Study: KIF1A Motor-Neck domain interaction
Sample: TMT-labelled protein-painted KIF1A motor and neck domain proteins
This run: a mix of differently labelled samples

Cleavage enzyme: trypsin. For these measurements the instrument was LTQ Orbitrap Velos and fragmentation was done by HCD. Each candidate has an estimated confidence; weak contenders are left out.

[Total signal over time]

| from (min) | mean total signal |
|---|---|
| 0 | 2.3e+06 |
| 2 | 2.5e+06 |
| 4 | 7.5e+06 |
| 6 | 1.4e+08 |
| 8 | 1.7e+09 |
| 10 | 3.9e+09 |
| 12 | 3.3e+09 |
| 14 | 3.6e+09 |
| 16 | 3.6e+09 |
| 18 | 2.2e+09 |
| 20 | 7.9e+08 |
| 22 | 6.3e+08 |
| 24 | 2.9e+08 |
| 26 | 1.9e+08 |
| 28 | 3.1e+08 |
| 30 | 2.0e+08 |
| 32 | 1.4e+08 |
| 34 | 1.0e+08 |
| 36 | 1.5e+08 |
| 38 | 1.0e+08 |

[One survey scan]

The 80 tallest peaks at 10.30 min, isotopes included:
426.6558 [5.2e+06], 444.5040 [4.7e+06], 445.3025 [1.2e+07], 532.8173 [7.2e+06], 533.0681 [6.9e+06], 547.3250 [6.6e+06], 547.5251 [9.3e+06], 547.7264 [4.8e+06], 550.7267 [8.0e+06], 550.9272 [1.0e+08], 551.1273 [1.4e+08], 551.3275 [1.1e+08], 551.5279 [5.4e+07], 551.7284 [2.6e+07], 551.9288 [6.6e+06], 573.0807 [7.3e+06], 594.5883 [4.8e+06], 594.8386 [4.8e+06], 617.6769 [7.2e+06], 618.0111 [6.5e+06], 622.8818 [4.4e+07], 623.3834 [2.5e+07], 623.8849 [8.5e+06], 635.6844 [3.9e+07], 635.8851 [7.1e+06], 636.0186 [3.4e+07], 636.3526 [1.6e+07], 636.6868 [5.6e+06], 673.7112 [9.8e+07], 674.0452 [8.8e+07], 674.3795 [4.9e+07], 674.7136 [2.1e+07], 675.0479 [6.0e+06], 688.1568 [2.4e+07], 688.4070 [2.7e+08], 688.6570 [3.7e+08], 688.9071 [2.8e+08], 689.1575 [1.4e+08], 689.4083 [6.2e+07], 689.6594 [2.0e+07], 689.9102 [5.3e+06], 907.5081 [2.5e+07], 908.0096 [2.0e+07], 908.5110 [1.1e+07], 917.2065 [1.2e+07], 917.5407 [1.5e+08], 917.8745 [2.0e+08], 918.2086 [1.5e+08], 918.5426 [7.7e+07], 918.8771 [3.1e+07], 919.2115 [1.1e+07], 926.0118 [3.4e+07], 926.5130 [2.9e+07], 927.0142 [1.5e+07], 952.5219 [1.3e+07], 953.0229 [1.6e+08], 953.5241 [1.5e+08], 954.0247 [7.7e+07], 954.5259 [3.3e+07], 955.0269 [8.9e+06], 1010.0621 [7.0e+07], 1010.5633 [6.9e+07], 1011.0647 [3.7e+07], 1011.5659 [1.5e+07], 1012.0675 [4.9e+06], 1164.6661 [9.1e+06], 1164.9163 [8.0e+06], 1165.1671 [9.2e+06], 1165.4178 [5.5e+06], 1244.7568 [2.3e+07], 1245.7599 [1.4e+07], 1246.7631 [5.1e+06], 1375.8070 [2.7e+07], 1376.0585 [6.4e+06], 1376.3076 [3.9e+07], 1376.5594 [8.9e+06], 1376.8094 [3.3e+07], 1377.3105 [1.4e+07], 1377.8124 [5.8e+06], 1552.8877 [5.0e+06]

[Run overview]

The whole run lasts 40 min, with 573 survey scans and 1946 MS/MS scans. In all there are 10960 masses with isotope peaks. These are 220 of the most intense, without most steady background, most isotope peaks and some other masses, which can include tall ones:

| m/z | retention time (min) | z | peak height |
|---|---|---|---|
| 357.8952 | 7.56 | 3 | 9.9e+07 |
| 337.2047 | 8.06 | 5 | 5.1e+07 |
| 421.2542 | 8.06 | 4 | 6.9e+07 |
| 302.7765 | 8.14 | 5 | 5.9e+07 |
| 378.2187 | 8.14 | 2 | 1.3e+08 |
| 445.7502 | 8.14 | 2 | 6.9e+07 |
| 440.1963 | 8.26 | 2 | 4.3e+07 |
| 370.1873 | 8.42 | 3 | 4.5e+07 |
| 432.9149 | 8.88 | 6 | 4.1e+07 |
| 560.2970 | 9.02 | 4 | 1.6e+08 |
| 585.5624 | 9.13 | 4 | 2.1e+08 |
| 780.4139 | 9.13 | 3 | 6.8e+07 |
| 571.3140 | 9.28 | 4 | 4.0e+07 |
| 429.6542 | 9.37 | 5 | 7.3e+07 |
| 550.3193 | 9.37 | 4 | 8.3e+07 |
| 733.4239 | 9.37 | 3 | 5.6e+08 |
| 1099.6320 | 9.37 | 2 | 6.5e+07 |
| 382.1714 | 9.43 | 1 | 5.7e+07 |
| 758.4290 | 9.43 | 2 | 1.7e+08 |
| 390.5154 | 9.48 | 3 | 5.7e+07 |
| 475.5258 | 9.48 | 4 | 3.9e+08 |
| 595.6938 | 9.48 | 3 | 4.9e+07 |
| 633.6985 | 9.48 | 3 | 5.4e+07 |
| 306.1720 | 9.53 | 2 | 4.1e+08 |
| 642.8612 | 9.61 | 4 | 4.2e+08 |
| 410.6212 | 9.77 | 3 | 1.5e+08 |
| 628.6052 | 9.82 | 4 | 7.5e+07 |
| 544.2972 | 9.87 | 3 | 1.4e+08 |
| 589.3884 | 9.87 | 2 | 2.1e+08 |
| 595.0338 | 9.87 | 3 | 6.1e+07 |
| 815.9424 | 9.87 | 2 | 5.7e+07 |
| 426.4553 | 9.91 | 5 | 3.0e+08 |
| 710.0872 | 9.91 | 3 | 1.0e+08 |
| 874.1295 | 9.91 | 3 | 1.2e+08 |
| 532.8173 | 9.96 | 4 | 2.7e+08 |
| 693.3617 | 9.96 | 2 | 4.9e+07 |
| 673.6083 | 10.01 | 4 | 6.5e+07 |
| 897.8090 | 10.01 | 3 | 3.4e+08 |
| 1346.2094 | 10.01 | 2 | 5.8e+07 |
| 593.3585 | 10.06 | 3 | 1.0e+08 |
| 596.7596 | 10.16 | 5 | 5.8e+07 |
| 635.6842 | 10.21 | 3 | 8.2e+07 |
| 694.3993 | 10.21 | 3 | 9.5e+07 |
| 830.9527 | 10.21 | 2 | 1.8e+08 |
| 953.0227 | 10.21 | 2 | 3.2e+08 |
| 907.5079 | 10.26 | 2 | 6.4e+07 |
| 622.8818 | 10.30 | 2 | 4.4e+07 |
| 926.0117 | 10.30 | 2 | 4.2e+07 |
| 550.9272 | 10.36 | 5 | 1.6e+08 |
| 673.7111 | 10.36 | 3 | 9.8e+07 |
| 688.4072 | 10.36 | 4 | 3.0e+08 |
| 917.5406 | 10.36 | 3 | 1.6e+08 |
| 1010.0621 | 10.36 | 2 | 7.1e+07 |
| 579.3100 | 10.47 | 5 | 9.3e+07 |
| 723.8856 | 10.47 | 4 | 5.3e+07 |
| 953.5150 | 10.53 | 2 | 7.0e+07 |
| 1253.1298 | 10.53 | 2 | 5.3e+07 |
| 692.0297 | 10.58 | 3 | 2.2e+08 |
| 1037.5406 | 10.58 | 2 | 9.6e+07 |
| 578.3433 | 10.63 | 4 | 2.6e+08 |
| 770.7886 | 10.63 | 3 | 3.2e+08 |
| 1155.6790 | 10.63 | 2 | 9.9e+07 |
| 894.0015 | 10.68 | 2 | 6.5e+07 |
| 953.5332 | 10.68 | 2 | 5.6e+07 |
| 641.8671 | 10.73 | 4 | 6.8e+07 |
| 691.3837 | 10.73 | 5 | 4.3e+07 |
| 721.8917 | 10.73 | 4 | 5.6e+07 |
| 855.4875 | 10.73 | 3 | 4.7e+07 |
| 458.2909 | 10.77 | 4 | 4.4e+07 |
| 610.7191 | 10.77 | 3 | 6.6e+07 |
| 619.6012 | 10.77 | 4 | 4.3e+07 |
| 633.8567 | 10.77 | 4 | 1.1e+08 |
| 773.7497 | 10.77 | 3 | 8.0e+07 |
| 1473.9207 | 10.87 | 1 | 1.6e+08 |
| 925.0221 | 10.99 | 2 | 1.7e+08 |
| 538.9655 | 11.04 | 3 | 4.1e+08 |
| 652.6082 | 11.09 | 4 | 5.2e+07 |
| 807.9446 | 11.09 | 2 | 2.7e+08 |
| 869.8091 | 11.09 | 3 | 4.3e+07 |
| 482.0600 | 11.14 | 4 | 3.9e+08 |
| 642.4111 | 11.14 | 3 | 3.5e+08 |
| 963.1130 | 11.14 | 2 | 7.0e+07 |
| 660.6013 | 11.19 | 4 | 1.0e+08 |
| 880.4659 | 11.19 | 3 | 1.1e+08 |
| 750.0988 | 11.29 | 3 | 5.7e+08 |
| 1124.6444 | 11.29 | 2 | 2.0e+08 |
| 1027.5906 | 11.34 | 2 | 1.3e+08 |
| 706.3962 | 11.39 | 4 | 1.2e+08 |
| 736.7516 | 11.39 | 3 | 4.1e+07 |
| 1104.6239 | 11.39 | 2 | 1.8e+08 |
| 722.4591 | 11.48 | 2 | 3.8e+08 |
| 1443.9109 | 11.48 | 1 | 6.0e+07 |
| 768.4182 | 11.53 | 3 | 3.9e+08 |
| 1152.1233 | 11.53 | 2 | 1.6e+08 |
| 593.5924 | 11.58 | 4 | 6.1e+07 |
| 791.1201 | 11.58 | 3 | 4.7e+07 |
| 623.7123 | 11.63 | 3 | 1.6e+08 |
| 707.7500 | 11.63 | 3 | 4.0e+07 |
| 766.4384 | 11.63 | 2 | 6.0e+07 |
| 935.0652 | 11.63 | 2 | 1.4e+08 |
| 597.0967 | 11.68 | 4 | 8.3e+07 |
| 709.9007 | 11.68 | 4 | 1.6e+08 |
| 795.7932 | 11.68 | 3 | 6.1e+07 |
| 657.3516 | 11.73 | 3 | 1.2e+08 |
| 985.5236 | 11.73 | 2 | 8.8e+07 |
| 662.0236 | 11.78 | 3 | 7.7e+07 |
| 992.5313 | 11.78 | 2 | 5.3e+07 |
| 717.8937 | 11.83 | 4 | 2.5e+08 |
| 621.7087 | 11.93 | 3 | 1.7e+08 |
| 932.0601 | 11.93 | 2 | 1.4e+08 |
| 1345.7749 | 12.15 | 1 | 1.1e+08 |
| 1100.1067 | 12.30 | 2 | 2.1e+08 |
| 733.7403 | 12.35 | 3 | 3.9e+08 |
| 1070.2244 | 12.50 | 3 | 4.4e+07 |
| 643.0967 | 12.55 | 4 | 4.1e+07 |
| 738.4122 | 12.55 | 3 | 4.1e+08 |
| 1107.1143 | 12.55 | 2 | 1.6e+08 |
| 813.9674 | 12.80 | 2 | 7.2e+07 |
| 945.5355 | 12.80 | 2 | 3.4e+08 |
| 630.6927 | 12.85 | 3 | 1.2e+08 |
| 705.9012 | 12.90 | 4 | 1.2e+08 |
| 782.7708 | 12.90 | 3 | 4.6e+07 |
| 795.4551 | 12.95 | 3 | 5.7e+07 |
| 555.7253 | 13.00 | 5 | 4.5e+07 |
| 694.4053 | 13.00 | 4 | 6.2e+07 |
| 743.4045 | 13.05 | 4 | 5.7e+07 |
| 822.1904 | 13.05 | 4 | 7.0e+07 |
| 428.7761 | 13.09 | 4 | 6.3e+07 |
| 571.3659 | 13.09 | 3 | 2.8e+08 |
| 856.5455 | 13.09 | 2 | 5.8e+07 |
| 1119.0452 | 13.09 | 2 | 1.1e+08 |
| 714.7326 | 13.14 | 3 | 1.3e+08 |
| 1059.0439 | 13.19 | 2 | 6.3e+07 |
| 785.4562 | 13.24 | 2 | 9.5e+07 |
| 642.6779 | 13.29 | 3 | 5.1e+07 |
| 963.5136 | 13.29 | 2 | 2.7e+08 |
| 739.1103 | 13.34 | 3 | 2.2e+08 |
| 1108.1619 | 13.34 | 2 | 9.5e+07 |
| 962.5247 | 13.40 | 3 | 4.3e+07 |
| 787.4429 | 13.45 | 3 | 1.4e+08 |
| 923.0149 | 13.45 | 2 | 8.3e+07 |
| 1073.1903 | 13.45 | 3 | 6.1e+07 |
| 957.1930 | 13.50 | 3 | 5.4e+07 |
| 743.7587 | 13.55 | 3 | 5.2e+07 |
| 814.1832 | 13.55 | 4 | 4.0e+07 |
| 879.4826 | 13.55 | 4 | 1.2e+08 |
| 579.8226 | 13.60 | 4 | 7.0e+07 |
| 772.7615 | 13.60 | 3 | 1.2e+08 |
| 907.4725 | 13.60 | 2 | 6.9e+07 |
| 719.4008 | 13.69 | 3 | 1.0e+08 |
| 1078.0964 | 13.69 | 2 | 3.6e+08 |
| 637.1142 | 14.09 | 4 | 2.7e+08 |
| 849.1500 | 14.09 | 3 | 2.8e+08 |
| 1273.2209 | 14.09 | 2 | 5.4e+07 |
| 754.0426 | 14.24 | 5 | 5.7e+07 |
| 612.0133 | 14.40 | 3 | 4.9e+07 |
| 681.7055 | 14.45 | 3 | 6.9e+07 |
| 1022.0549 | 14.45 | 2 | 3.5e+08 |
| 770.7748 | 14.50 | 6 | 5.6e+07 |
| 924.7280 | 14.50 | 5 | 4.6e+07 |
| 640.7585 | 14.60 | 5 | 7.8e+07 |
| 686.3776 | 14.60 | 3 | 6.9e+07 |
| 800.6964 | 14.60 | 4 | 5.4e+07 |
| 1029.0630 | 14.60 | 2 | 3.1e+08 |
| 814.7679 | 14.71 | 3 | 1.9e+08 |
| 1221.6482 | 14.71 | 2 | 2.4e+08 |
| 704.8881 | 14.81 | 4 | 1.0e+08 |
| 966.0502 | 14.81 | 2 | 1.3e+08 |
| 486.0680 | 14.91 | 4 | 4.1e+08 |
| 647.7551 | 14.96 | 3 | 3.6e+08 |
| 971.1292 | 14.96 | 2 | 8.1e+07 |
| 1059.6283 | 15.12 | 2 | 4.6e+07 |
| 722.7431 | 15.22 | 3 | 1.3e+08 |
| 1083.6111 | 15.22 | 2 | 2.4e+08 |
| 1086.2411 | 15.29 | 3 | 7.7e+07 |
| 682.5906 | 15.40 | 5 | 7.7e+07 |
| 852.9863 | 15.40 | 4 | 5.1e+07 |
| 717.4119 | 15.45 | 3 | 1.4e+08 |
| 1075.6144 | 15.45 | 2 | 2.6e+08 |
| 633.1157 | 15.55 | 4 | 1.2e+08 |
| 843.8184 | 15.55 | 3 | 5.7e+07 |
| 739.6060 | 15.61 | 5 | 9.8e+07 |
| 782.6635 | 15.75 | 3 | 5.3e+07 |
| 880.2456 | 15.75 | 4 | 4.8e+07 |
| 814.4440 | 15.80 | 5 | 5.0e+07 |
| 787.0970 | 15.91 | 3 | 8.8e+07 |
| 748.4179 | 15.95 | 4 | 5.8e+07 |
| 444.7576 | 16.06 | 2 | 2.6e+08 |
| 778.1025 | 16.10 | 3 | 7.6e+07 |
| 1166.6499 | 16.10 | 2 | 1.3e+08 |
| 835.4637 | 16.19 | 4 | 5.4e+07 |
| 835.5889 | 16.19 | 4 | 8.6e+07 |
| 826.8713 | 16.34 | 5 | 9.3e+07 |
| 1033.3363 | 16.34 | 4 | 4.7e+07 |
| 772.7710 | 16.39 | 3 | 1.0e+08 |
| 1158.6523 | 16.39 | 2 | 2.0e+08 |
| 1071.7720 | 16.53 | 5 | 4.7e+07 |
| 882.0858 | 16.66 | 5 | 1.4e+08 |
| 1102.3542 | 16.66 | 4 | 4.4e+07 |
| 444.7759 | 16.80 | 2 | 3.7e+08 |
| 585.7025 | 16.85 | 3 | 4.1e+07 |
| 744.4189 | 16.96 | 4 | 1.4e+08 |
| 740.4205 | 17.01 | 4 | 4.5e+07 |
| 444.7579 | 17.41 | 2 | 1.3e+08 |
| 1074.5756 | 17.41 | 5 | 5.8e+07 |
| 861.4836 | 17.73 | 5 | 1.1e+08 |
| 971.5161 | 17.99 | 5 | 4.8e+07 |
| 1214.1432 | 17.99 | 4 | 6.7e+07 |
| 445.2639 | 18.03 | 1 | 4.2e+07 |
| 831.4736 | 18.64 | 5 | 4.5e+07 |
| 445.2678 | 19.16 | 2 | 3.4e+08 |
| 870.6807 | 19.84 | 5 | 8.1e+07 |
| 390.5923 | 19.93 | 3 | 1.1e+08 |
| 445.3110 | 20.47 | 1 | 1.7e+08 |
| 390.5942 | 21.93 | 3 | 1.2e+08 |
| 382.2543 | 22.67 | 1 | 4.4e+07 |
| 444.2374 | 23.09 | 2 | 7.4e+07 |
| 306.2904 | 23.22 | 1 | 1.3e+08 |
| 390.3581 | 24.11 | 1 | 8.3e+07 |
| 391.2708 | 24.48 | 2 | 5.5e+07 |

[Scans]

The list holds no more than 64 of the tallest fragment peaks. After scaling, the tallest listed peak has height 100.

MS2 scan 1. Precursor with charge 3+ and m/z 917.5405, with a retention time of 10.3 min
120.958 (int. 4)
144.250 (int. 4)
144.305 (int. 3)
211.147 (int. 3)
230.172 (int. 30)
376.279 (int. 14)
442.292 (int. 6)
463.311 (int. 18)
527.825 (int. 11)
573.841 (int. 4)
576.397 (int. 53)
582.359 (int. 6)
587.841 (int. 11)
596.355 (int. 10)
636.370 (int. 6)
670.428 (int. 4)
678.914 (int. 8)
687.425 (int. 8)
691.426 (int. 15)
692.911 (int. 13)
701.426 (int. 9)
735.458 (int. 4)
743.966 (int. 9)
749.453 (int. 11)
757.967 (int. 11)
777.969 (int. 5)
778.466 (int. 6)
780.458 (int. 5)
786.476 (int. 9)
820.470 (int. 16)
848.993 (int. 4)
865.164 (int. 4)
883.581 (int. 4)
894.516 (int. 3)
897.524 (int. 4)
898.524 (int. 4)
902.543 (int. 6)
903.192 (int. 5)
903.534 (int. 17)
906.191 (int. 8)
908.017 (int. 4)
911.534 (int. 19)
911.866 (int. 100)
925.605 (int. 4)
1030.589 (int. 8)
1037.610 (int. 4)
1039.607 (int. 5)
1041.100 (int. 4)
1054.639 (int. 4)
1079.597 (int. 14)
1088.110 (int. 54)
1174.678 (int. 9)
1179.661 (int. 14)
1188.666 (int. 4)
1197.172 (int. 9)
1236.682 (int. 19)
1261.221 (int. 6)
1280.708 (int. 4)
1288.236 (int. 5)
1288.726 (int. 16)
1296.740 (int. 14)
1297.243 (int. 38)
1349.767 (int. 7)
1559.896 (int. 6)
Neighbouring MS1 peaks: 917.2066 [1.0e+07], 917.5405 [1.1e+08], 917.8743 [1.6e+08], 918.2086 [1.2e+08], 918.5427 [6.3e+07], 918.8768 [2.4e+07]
Sequences that fit:
#1 [+229.1629]-GNLRVREHPLLGPYVEDLSK[+229.1629]	99%
Matched peaks: 376.279 (y1), 463.311 (y2), 576.397 (y3), 691.426 (y4), 820.470 (y5), 1179.661 (y8), 1236.682 (y9), 1349.767 (y10), 1559.896 (y12), 780.458 (y12++), 848.993 (y13++), 1041.100 (y16++), 670.428 (b4), 925.605 (b6), 1054.639 (b7), 527.825 (b7++), 596.355 (b8++), 701.426 (b10++), 757.967 (b11++), 786.476 (b12++), 1030.589 (b16++), 1088.110 (b17++), 1037.610 (b7-NH3), 1174.678 (b8-NH3), 587.841 (b8-NH3++), 636.370 (b9-NH3++), 692.911 (b10-NH3++), 749.453 (b11-NH3++), 777.969 (b12-NH3++), 908.017 (b14-NH3++), 1079.597 (b17-NH3++), 911.534 (parent-H2O+++), 911.866 (parent-NH3+++), 211.147 (int PL), 230.172 (intact tag), 778.466 (b12-NH3++ isotope)

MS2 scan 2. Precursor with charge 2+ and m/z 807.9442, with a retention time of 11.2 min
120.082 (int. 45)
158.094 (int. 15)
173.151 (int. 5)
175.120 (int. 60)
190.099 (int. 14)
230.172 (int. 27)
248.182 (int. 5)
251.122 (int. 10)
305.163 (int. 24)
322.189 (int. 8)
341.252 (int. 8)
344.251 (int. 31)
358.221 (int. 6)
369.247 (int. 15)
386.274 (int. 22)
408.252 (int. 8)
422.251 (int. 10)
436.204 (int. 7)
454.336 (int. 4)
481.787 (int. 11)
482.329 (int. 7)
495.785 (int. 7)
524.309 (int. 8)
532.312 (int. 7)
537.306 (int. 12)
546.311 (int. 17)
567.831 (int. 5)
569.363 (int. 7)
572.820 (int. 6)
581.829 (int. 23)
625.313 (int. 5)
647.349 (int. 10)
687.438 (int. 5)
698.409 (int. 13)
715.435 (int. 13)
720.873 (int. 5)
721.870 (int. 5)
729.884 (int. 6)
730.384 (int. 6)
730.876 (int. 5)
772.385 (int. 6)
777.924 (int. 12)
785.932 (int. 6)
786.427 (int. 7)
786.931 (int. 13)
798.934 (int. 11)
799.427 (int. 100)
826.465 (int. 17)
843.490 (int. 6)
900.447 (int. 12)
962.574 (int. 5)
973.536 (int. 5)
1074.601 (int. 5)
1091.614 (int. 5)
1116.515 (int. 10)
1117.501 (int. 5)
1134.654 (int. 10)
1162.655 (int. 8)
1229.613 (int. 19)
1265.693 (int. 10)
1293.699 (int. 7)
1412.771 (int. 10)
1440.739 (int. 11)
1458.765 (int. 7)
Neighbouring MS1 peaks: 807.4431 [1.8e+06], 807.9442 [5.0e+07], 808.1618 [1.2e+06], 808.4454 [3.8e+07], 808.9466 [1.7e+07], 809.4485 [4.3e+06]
Sequences that fit:
#1 [+229.1629]-RISEQFTAMFR	99%
Matched peaks: 175.120 (y1), 322.189 (y2), 625.313 (y5), 772.385 (y6), 900.447 (y7), 1116.515 (y9), 1229.613 (y10), 386.274 (b1), 715.435 (b4), 843.490 (b5), 422.251 (b5++), 495.785 (b6++), 1091.614 (b7), 546.311 (b7++), 1162.655 (b8), 581.829 (b8++), 1293.699 (b9), 647.349 (b9++), 158.094 (y1-NH3), 305.163 (y2-NH3), 436.204 (y3-NH3), 482.329 (b2-NH3), 569.363 (b3-NH3), 698.409 (b4-NH3), 826.465 (b5-NH3), 973.536 (b6-NH3), 537.306 (b7-H2O++), 572.820 (b8-H2O++), 687.438 (a4), 1134.654 (a8), 1265.693 (a9), 798.934 (parent-H2O++), 799.427 (parent-NH3++), 120.082 (imm(F)), 230.172 (intact tag)

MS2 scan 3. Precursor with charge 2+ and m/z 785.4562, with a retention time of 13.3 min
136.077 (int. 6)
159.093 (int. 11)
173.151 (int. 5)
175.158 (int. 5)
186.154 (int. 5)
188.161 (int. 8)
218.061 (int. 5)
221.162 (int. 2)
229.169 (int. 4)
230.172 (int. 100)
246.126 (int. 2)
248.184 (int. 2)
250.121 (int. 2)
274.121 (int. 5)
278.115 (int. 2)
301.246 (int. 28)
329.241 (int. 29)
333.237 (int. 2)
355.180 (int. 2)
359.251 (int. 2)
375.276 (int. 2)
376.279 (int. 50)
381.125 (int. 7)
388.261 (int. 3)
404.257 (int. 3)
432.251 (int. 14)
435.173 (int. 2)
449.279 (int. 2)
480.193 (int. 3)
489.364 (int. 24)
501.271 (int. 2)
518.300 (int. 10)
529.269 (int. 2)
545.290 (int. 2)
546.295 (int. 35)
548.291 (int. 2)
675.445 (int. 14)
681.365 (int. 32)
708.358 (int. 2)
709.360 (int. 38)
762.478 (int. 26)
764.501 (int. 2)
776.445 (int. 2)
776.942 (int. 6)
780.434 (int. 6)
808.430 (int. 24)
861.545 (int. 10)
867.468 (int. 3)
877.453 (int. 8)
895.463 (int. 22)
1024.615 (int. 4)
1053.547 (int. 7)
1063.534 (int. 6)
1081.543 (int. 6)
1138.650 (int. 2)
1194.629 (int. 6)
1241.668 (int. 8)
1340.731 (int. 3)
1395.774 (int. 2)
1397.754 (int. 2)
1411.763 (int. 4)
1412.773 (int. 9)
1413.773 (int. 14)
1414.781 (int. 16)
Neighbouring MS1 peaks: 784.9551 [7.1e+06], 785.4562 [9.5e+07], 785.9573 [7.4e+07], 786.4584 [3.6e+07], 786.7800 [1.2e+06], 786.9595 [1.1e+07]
Sequences that fit:
#1 [+229.1629]-VCNYVSWIK[+229.1629]	99%
Matched peaks: 376.279 (y1), 489.364 (y2), 675.445 (y3), 762.478 (y4), 861.545 (y5), 1024.615 (y6), 1138.650 (y7), 1241.668 (y8), 329.241 (b1), 432.251 (b2), 546.295 (b3), 709.360 (b4), 808.430 (b5), 895.463 (b6), 1081.543 (b7), 1194.629 (b8), 359.251 (y1-NH3), 529.269 (b3-NH3), 877.453 (b6-H2O), 1063.534 (b7-H2O), 301.246 (a1), 404.257 (a2), 518.300 (a3), 681.365 (a4), 780.434 (a5), 867.468 (a6), 1053.547 (a7), 776.445 (parent-H2O++), 776.942 (parent-NH3++), 218.061 (int CN), 246.126 (int SW-CO), 250.121 (int NY-CO), 274.121 (int SW), 278.115 (int NY), 381.125 (int CNY), 480.193 (int CNYV), 136.077 (imm(Y)), 159.093 (imm(W)), 230.172 (intact tag)

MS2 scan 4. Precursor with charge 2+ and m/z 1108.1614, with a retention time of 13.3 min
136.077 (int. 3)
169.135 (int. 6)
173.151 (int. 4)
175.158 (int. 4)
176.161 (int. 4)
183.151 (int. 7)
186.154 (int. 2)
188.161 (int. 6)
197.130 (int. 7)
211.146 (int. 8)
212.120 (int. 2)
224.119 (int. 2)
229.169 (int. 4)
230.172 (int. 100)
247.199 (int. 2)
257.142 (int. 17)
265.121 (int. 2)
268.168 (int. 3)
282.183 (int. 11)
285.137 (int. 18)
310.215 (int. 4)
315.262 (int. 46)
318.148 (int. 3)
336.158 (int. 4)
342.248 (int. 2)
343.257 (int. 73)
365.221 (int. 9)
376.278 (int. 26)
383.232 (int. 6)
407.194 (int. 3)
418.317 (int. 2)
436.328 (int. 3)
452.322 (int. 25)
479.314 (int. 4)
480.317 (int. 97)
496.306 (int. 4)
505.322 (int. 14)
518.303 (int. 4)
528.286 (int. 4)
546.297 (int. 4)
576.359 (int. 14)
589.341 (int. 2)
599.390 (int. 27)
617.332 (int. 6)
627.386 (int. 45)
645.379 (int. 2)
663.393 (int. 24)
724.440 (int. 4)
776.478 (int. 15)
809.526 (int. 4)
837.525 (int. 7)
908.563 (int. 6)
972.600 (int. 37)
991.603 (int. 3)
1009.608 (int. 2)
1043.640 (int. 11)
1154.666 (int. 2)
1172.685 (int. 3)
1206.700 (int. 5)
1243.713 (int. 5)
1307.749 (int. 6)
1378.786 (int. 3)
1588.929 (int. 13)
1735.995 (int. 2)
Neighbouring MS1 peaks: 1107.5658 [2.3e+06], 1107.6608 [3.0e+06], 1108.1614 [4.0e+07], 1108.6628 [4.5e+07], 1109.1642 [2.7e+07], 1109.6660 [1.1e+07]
Sequences that fit:
#1 [+229.1629]-IHFPLATYAPVISAEK[+229.1629]	99%
Matched peaks: 376.278 (y1), 505.322 (y2), 576.359 (y3), 663.393 (y4), 776.478 (y5), 972.600 (y7), 1043.640 (y8), 1206.700 (y9), 1307.749 (y10), 1378.786 (y11), 1588.929 (y13), 1735.995 (y14), 343.257 (b1), 480.317 (b2), 627.386 (b3), 724.440 (b4), 837.525 (b5), 908.563 (b6), 1009.608 (b7), 1172.685 (b8), 1243.713 (b9), 645.379 (y4-H2O), 991.603 (b7-H2O), 1154.666 (b8-H2O), 315.262 (a1), 452.322 (a2), 599.390 (a3), 809.526 (a5), 169.135 (int PV-CO), 183.151 (int PL-CO), 197.130 (int PV), 211.146 (int PL), 257.142 (int HF-CO), 265.121 (int TY), 268.168 (int APV), 282.183 (int PLA), 285.137 (int HF), 310.215 (int PVI), 318.148 (int ATY-H2O), 336.158 (int ATY), 383.232 (int PLAT), 407.194 (int ATYA), 546.297 (int PLATY), 617.332 (int PLATYA), 136.077 (imm(Y)), 230.172 (intact tag)

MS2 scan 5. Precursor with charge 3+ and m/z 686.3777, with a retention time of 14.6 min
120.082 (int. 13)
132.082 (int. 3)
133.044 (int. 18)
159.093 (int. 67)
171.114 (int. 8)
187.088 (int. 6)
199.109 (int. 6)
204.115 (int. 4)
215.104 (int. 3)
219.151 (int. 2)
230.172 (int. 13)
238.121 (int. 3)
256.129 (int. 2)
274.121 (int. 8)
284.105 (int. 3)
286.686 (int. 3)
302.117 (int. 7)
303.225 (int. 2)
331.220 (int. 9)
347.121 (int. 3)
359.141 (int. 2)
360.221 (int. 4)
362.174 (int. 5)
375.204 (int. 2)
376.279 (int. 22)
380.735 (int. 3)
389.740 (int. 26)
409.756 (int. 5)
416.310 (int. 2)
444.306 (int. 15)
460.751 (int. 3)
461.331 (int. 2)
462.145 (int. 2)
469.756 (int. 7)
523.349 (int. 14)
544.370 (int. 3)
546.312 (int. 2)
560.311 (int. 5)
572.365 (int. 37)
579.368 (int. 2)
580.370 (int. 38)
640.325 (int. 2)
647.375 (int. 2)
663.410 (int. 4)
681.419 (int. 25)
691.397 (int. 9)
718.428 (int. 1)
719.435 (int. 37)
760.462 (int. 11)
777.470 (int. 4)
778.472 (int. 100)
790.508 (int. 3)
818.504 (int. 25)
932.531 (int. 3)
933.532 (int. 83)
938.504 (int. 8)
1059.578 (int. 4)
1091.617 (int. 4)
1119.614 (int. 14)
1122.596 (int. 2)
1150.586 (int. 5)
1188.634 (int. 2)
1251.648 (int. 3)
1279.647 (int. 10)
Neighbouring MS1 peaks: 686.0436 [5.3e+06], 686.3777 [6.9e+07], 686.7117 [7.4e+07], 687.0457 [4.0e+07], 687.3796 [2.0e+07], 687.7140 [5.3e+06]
Sequences that fit:
#1 [+229.1629]-TIQFVDWC[+57.0215]PTGFK[+229.1629]	99%
Matched peaks: 376.279 (y1), 523.349 (y2), 580.370 (y3), 681.419 (y4), 778.472 (y5), 389.740 (y5++), 938.504 (y6), 469.756 (y6++), 331.220 (b1), 444.306 (b2), 572.365 (b3), 719.435 (b4), 818.504 (b5), 933.532 (b6), 1119.614 (b7), 1279.647 (b8), 663.410 (y4-H2O), 760.462 (y5-H2O), 380.735 (y5-H2O++), 460.751 (y6-H2O++), 303.225 (a1), 416.310 (a2), 544.370 (a3), 790.508 (a5), 1091.617 (a7), 1251.648 (a8), 171.114 (int PT-CO), 199.109 (int PT), 215.104 (int VD), 238.121 (int PTG-H2O), 256.129 (int PTG), 274.121 (int DW-CO), 302.117 (int DW), 347.121 (int WC[+57.0215]), 359.141 (int C[+57.0215]PT), 362.174 (int FVD), 375.204 (int QFV), 462.145 (int DWC[+57.0215]), 120.082 (imm(F)), 133.044 (imm(C(cam))), 159.093 (imm(W)), 230.172 (intact tag)

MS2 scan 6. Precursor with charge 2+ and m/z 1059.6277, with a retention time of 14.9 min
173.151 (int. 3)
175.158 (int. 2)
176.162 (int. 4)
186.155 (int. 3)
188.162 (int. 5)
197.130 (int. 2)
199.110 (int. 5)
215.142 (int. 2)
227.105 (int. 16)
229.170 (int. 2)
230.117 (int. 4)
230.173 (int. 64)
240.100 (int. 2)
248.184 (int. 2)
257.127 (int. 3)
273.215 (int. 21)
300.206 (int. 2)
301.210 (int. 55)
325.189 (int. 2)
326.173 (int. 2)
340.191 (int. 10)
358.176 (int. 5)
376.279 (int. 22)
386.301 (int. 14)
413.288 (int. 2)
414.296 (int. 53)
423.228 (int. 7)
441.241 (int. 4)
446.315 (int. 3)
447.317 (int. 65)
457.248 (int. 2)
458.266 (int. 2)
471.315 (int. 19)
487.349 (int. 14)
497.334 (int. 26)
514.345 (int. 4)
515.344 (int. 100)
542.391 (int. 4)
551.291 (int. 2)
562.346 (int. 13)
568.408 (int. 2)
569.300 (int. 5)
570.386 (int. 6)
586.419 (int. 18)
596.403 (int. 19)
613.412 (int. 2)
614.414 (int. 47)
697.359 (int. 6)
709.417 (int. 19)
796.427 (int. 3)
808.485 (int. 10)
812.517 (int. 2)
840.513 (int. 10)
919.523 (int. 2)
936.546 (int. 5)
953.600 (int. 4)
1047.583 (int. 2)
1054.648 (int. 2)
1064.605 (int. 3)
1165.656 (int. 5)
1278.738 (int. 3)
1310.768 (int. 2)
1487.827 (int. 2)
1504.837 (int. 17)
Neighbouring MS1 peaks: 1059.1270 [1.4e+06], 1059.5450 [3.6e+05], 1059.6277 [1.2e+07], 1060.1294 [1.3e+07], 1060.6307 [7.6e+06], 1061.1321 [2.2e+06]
Sequences that fit:
#1 [+229.1629]-ALTVPELTQQVFDAK[+229.1629]	99%
Matched peaks: 376.279 (y1), 447.317 (y2), 562.346 (y3), 709.417 (y4), 808.485 (y5), 936.546 (y6), 1064.605 (y7), 1165.656 (y8), 1278.738 (y9), 1504.837 (y11), 301.210 (b1), 414.296 (b2), 515.344 (b3), 614.414 (b4), 840.513 (b6), 953.600 (b7), 1054.648 (b8), 1310.768 (b10), 919.523 (y6-NH3), 1047.583 (y7-NH3), 497.334 (b3-H2O), 596.403 (b4-H2O), 273.215 (a1), 386.301 (a2), 487.349 (a3), 586.419 (a4), 812.517 (a6), 197.130 (int VP), 199.110 (int PE-CO), 215.142 (int LT), 227.105 (int PE), 230.117 (int TQ), 257.127 (int QQ), 326.173 (int VPE), 340.191 (int PEL), 358.176 (int TQQ), 441.241 (int PELT), 457.248 (int TQQV), 569.300 (int PELTQ), 697.359 (int PELTQQ), 230.173 (intact tag)

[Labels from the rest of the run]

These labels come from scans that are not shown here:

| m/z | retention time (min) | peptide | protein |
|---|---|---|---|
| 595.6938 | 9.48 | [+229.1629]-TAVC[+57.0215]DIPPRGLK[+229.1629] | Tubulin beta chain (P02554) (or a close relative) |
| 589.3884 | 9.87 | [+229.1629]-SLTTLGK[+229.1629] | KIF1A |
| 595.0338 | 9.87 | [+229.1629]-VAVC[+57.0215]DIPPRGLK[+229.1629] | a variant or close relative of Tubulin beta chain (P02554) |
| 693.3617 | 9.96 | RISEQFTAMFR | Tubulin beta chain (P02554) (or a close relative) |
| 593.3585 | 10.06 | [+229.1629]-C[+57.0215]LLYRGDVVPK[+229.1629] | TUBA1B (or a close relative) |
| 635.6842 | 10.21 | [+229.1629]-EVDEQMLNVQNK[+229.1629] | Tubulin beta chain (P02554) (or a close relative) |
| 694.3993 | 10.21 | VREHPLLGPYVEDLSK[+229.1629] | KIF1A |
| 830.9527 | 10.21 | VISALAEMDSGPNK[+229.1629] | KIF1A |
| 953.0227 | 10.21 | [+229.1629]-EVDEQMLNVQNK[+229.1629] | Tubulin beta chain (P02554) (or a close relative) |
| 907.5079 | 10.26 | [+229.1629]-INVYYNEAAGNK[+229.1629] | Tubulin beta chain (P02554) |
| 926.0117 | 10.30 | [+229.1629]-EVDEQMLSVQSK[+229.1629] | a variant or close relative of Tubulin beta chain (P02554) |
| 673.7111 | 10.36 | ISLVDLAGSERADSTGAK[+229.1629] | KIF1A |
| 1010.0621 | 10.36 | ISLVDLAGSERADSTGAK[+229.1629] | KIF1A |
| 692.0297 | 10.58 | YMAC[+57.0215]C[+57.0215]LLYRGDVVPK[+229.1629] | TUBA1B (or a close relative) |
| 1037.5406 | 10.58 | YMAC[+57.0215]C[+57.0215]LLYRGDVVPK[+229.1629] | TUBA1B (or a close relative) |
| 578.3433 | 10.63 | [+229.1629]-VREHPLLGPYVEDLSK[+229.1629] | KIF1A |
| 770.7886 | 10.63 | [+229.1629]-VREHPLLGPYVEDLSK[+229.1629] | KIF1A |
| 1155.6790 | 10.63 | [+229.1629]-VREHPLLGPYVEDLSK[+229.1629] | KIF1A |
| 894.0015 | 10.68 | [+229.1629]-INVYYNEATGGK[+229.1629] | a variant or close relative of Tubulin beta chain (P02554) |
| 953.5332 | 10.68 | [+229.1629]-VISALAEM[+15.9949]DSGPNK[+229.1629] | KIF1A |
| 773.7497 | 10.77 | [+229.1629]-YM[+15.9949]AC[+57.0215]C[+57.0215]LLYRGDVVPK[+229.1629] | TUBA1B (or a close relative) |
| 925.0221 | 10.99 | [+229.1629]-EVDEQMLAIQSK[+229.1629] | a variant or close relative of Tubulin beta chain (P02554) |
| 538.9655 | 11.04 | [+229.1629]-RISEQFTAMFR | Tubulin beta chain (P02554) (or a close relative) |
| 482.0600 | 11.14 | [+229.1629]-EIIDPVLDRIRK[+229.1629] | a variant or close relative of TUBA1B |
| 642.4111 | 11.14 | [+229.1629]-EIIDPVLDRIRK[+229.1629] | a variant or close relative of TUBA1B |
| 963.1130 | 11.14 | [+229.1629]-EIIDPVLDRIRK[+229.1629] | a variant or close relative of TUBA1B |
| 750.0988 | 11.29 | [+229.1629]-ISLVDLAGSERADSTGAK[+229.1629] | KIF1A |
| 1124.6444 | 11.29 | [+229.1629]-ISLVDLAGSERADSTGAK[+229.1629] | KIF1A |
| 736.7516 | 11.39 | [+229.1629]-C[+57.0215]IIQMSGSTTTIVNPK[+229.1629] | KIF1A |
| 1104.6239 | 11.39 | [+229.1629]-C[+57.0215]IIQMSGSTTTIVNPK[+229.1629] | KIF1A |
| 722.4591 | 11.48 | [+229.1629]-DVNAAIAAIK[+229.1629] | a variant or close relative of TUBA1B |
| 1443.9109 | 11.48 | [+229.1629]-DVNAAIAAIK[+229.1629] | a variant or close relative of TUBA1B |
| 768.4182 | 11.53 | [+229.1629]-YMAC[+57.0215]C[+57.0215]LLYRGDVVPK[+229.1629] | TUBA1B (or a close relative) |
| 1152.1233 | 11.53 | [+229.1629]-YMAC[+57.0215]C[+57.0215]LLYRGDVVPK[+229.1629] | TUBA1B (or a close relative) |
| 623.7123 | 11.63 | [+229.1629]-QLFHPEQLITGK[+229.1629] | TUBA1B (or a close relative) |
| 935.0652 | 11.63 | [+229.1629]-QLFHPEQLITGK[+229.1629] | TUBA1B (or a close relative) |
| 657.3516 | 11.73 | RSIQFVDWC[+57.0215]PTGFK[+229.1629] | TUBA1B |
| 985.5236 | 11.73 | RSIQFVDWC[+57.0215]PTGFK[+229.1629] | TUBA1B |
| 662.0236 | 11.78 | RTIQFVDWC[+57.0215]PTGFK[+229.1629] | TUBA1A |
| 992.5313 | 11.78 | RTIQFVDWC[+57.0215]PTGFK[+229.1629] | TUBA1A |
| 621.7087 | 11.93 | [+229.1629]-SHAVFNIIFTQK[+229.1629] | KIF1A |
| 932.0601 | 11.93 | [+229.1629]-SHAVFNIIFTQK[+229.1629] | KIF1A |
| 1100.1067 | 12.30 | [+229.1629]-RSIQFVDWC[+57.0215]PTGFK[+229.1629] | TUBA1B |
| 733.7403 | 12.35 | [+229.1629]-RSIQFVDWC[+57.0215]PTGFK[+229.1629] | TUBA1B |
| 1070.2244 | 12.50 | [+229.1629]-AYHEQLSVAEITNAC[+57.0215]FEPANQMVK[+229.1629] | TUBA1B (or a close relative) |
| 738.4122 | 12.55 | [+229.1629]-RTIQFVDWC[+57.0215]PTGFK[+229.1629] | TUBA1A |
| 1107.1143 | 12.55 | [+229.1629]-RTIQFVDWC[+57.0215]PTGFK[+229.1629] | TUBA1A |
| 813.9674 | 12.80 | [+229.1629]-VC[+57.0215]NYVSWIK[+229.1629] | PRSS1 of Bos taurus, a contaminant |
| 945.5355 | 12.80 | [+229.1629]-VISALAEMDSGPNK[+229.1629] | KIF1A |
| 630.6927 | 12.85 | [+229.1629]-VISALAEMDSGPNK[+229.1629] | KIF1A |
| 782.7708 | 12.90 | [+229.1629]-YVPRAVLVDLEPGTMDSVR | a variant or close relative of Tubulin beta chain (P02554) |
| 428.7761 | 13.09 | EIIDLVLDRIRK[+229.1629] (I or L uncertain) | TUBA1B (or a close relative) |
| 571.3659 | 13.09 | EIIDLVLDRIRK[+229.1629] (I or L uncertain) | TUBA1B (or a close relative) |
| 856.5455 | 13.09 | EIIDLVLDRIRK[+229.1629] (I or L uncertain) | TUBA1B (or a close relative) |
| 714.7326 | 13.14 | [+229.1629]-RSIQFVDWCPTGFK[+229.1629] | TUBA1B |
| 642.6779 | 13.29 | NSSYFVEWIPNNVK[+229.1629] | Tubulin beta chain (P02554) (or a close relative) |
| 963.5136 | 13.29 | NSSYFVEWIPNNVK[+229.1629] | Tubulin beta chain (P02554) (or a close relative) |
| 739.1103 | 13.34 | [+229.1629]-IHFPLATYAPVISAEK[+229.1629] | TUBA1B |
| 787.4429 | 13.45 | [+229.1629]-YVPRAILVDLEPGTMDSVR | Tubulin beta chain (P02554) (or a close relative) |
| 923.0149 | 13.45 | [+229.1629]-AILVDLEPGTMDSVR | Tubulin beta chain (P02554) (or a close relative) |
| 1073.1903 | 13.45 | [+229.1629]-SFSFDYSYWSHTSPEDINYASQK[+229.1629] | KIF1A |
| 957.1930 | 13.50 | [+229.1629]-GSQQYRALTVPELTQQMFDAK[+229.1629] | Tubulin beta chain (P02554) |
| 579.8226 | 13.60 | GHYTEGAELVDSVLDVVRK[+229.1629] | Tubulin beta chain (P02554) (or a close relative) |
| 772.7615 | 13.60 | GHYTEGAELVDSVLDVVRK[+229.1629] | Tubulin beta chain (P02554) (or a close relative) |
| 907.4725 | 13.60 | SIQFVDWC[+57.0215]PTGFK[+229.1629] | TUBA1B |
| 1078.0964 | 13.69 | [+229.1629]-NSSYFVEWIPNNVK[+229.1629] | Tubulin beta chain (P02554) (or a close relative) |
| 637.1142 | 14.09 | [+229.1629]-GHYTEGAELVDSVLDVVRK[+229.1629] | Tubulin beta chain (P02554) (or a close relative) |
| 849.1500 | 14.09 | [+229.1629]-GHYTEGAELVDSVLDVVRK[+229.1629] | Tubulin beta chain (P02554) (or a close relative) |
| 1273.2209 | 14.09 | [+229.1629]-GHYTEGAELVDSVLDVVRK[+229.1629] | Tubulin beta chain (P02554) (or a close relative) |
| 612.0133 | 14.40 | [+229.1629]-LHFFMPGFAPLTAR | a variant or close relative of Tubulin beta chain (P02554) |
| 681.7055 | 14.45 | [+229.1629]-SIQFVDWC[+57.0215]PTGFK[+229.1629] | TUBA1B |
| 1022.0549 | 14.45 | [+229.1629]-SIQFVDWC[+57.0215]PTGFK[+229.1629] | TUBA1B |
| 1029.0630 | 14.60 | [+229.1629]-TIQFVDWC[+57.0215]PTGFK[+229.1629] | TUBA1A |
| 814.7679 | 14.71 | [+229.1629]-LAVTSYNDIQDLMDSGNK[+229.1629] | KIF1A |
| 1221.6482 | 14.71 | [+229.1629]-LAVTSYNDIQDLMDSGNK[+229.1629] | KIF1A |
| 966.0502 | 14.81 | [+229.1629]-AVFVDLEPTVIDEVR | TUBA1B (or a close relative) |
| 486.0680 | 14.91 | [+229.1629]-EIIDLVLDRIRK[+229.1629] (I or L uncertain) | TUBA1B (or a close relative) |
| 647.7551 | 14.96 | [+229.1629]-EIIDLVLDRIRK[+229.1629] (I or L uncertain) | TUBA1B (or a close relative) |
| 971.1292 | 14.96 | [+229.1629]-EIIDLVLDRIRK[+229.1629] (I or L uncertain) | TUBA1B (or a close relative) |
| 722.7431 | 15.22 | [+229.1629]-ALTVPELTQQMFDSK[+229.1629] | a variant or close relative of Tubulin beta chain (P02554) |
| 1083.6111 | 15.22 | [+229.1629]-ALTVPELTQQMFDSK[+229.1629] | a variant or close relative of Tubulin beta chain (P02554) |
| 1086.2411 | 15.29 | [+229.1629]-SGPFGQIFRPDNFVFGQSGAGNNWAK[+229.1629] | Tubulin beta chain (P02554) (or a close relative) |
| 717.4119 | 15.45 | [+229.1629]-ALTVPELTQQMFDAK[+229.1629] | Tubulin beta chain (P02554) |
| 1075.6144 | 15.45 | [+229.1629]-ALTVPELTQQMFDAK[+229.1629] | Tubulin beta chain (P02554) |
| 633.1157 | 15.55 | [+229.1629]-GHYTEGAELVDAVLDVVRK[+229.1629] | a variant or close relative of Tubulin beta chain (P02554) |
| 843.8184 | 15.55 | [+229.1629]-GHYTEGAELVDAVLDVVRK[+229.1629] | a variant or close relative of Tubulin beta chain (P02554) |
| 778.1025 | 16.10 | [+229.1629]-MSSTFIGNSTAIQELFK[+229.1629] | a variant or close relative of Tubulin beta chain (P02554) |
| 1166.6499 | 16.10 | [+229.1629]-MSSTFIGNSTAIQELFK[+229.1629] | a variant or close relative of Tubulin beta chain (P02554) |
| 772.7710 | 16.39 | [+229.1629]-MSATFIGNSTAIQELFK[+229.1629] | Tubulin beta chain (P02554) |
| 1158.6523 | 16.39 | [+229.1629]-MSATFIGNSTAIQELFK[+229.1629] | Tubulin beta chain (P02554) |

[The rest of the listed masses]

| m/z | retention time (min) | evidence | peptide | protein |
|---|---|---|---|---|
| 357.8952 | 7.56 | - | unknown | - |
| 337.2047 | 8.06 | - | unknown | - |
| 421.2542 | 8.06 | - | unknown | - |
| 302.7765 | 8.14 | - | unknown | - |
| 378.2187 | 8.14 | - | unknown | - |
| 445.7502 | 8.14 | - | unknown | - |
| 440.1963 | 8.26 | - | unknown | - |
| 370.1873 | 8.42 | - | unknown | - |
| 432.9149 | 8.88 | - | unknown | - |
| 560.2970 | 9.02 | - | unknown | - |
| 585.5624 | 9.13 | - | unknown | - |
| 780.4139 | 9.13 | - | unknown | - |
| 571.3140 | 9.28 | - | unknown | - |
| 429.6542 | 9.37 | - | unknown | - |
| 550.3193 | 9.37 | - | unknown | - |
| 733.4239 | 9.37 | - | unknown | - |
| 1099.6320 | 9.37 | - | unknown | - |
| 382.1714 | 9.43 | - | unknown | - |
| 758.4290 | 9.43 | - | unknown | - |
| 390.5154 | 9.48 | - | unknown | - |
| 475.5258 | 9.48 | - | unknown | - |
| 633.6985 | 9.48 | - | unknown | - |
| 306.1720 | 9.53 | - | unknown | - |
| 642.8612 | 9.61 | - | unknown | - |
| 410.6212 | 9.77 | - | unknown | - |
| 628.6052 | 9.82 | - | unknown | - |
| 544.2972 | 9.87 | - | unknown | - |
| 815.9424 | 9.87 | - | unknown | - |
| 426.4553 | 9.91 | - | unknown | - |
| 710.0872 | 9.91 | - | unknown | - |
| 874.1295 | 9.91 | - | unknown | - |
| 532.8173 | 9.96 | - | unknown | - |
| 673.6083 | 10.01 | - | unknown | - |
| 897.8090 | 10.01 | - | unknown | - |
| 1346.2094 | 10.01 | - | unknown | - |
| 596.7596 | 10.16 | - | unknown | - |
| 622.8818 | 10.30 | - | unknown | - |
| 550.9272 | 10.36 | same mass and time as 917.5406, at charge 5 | [+229.1629]-GNLRVREHPLLGPYVEDLSK[+229.1629] | KIF1A |
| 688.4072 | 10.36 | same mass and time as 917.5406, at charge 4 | [+229.1629]-GNLRVREHPLLGPYVEDLSK[+229.1629] | KIF1A |
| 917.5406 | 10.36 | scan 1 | [+229.1629]-GNLRVREHPLLGPYVEDLSK[+229.1629] | KIF1A |
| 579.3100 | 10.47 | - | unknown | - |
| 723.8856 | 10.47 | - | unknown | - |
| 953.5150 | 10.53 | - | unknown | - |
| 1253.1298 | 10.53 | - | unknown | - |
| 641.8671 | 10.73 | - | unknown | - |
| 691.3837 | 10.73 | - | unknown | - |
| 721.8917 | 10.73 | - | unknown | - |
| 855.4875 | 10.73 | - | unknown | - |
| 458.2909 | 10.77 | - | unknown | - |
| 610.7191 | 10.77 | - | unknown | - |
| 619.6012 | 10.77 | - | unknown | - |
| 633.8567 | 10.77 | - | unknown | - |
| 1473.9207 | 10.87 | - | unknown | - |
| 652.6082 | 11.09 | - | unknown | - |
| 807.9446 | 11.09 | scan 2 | [+229.1629]-RISEQFTAMFR | Tubulin beta chain (P02554) (or a close relative) |
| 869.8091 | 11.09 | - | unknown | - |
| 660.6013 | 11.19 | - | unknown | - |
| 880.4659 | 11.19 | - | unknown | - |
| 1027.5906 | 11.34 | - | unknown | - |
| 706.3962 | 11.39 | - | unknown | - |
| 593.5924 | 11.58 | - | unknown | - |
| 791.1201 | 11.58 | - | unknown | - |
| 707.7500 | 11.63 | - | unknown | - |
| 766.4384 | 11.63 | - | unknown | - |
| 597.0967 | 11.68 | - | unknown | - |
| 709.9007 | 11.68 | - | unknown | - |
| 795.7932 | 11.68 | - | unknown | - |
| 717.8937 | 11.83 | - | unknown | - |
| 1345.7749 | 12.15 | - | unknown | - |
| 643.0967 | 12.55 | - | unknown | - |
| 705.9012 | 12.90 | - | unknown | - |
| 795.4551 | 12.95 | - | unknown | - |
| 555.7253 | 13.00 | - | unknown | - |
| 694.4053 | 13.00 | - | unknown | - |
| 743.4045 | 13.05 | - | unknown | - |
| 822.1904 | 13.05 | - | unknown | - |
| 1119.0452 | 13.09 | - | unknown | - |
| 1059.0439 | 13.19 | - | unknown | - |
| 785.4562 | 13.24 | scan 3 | [+229.1629]-VCNYVSWIK[+229.1629] | PRSS1 of Bos taurus, a contaminant |
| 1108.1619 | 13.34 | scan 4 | [+229.1629]-IHFPLATYAPVISAEK[+229.1629] | TUBA1B |
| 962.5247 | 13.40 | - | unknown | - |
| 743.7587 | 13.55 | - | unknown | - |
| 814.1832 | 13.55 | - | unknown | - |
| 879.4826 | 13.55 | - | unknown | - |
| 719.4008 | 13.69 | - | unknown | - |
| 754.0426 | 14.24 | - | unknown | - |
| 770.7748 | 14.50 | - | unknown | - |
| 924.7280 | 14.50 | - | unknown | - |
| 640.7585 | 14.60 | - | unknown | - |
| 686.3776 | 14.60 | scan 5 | [+229.1629]-TIQFVDWC[+57.0215]PTGFK[+229.1629] | TUBA1A |
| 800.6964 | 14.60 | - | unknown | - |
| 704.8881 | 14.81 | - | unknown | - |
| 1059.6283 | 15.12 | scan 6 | [+229.1629]-ALTVPELTQQVFDAK[+229.1629] | TUBB |
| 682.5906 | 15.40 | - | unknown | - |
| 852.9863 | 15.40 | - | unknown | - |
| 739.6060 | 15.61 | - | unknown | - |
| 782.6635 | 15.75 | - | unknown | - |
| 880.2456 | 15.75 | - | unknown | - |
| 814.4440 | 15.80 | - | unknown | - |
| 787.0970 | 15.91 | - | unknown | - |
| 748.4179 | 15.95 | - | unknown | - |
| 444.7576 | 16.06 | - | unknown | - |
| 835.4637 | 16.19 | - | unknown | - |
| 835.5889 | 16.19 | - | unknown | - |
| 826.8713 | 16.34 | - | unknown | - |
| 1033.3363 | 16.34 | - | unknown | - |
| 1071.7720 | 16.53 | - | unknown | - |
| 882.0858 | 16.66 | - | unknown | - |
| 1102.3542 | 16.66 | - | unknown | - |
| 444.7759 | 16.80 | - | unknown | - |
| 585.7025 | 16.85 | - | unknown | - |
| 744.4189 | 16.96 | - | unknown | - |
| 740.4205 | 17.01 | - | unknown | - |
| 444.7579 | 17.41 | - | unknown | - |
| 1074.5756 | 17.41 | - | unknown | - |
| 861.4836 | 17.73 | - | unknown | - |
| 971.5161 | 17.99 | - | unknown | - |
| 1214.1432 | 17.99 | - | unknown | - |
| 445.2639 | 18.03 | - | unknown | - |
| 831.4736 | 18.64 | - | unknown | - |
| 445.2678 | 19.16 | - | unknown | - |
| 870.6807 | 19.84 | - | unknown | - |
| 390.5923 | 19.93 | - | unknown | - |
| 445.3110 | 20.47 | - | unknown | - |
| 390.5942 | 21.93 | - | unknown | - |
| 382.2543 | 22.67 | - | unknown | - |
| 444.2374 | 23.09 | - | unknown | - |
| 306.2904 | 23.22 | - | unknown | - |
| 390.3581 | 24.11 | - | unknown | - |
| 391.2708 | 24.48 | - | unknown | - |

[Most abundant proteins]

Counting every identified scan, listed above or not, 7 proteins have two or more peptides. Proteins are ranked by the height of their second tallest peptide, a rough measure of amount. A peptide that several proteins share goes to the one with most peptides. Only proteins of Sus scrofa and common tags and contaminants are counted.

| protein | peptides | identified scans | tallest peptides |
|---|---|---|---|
| Tubulin alpha-1B chain (TUBA1B, Q2XVP4) | 33 | 106 | 9.9e+08 5.5e+08 4.1e+08 |
| Tubulin beta chain (P02554) | 64 | 223 | 5.5e+08 4.1e+08 3.6e+08 |
| plus-end-directed kinesin ATPase (KIF1A, A0A8D0VXA3) | 23 | 74 | 5.7e+08 3.4e+08 3.2e+08 |
| Tubulin alpha-1A chain (TUBA1A, P02550) | 3 | 18 | 4.1e+08 3.1e+08 1.8e+07 |
| Serine protease 1 (PRSS1, P00760, Bos taurus), a common contaminant | 6 | 12 | 9.5e+07 2.9e+07 2.2e+07 |
| Tubulin beta chain (TUBB, Q767L7) | 3 | 12 | 4.6e+07 2.9e+07 2.4e+07 |
| Microtubule-associated protein (MAP2, A0A4X1UX15) | 4 | 4 | 3.6e+06 1.4e+06 0 |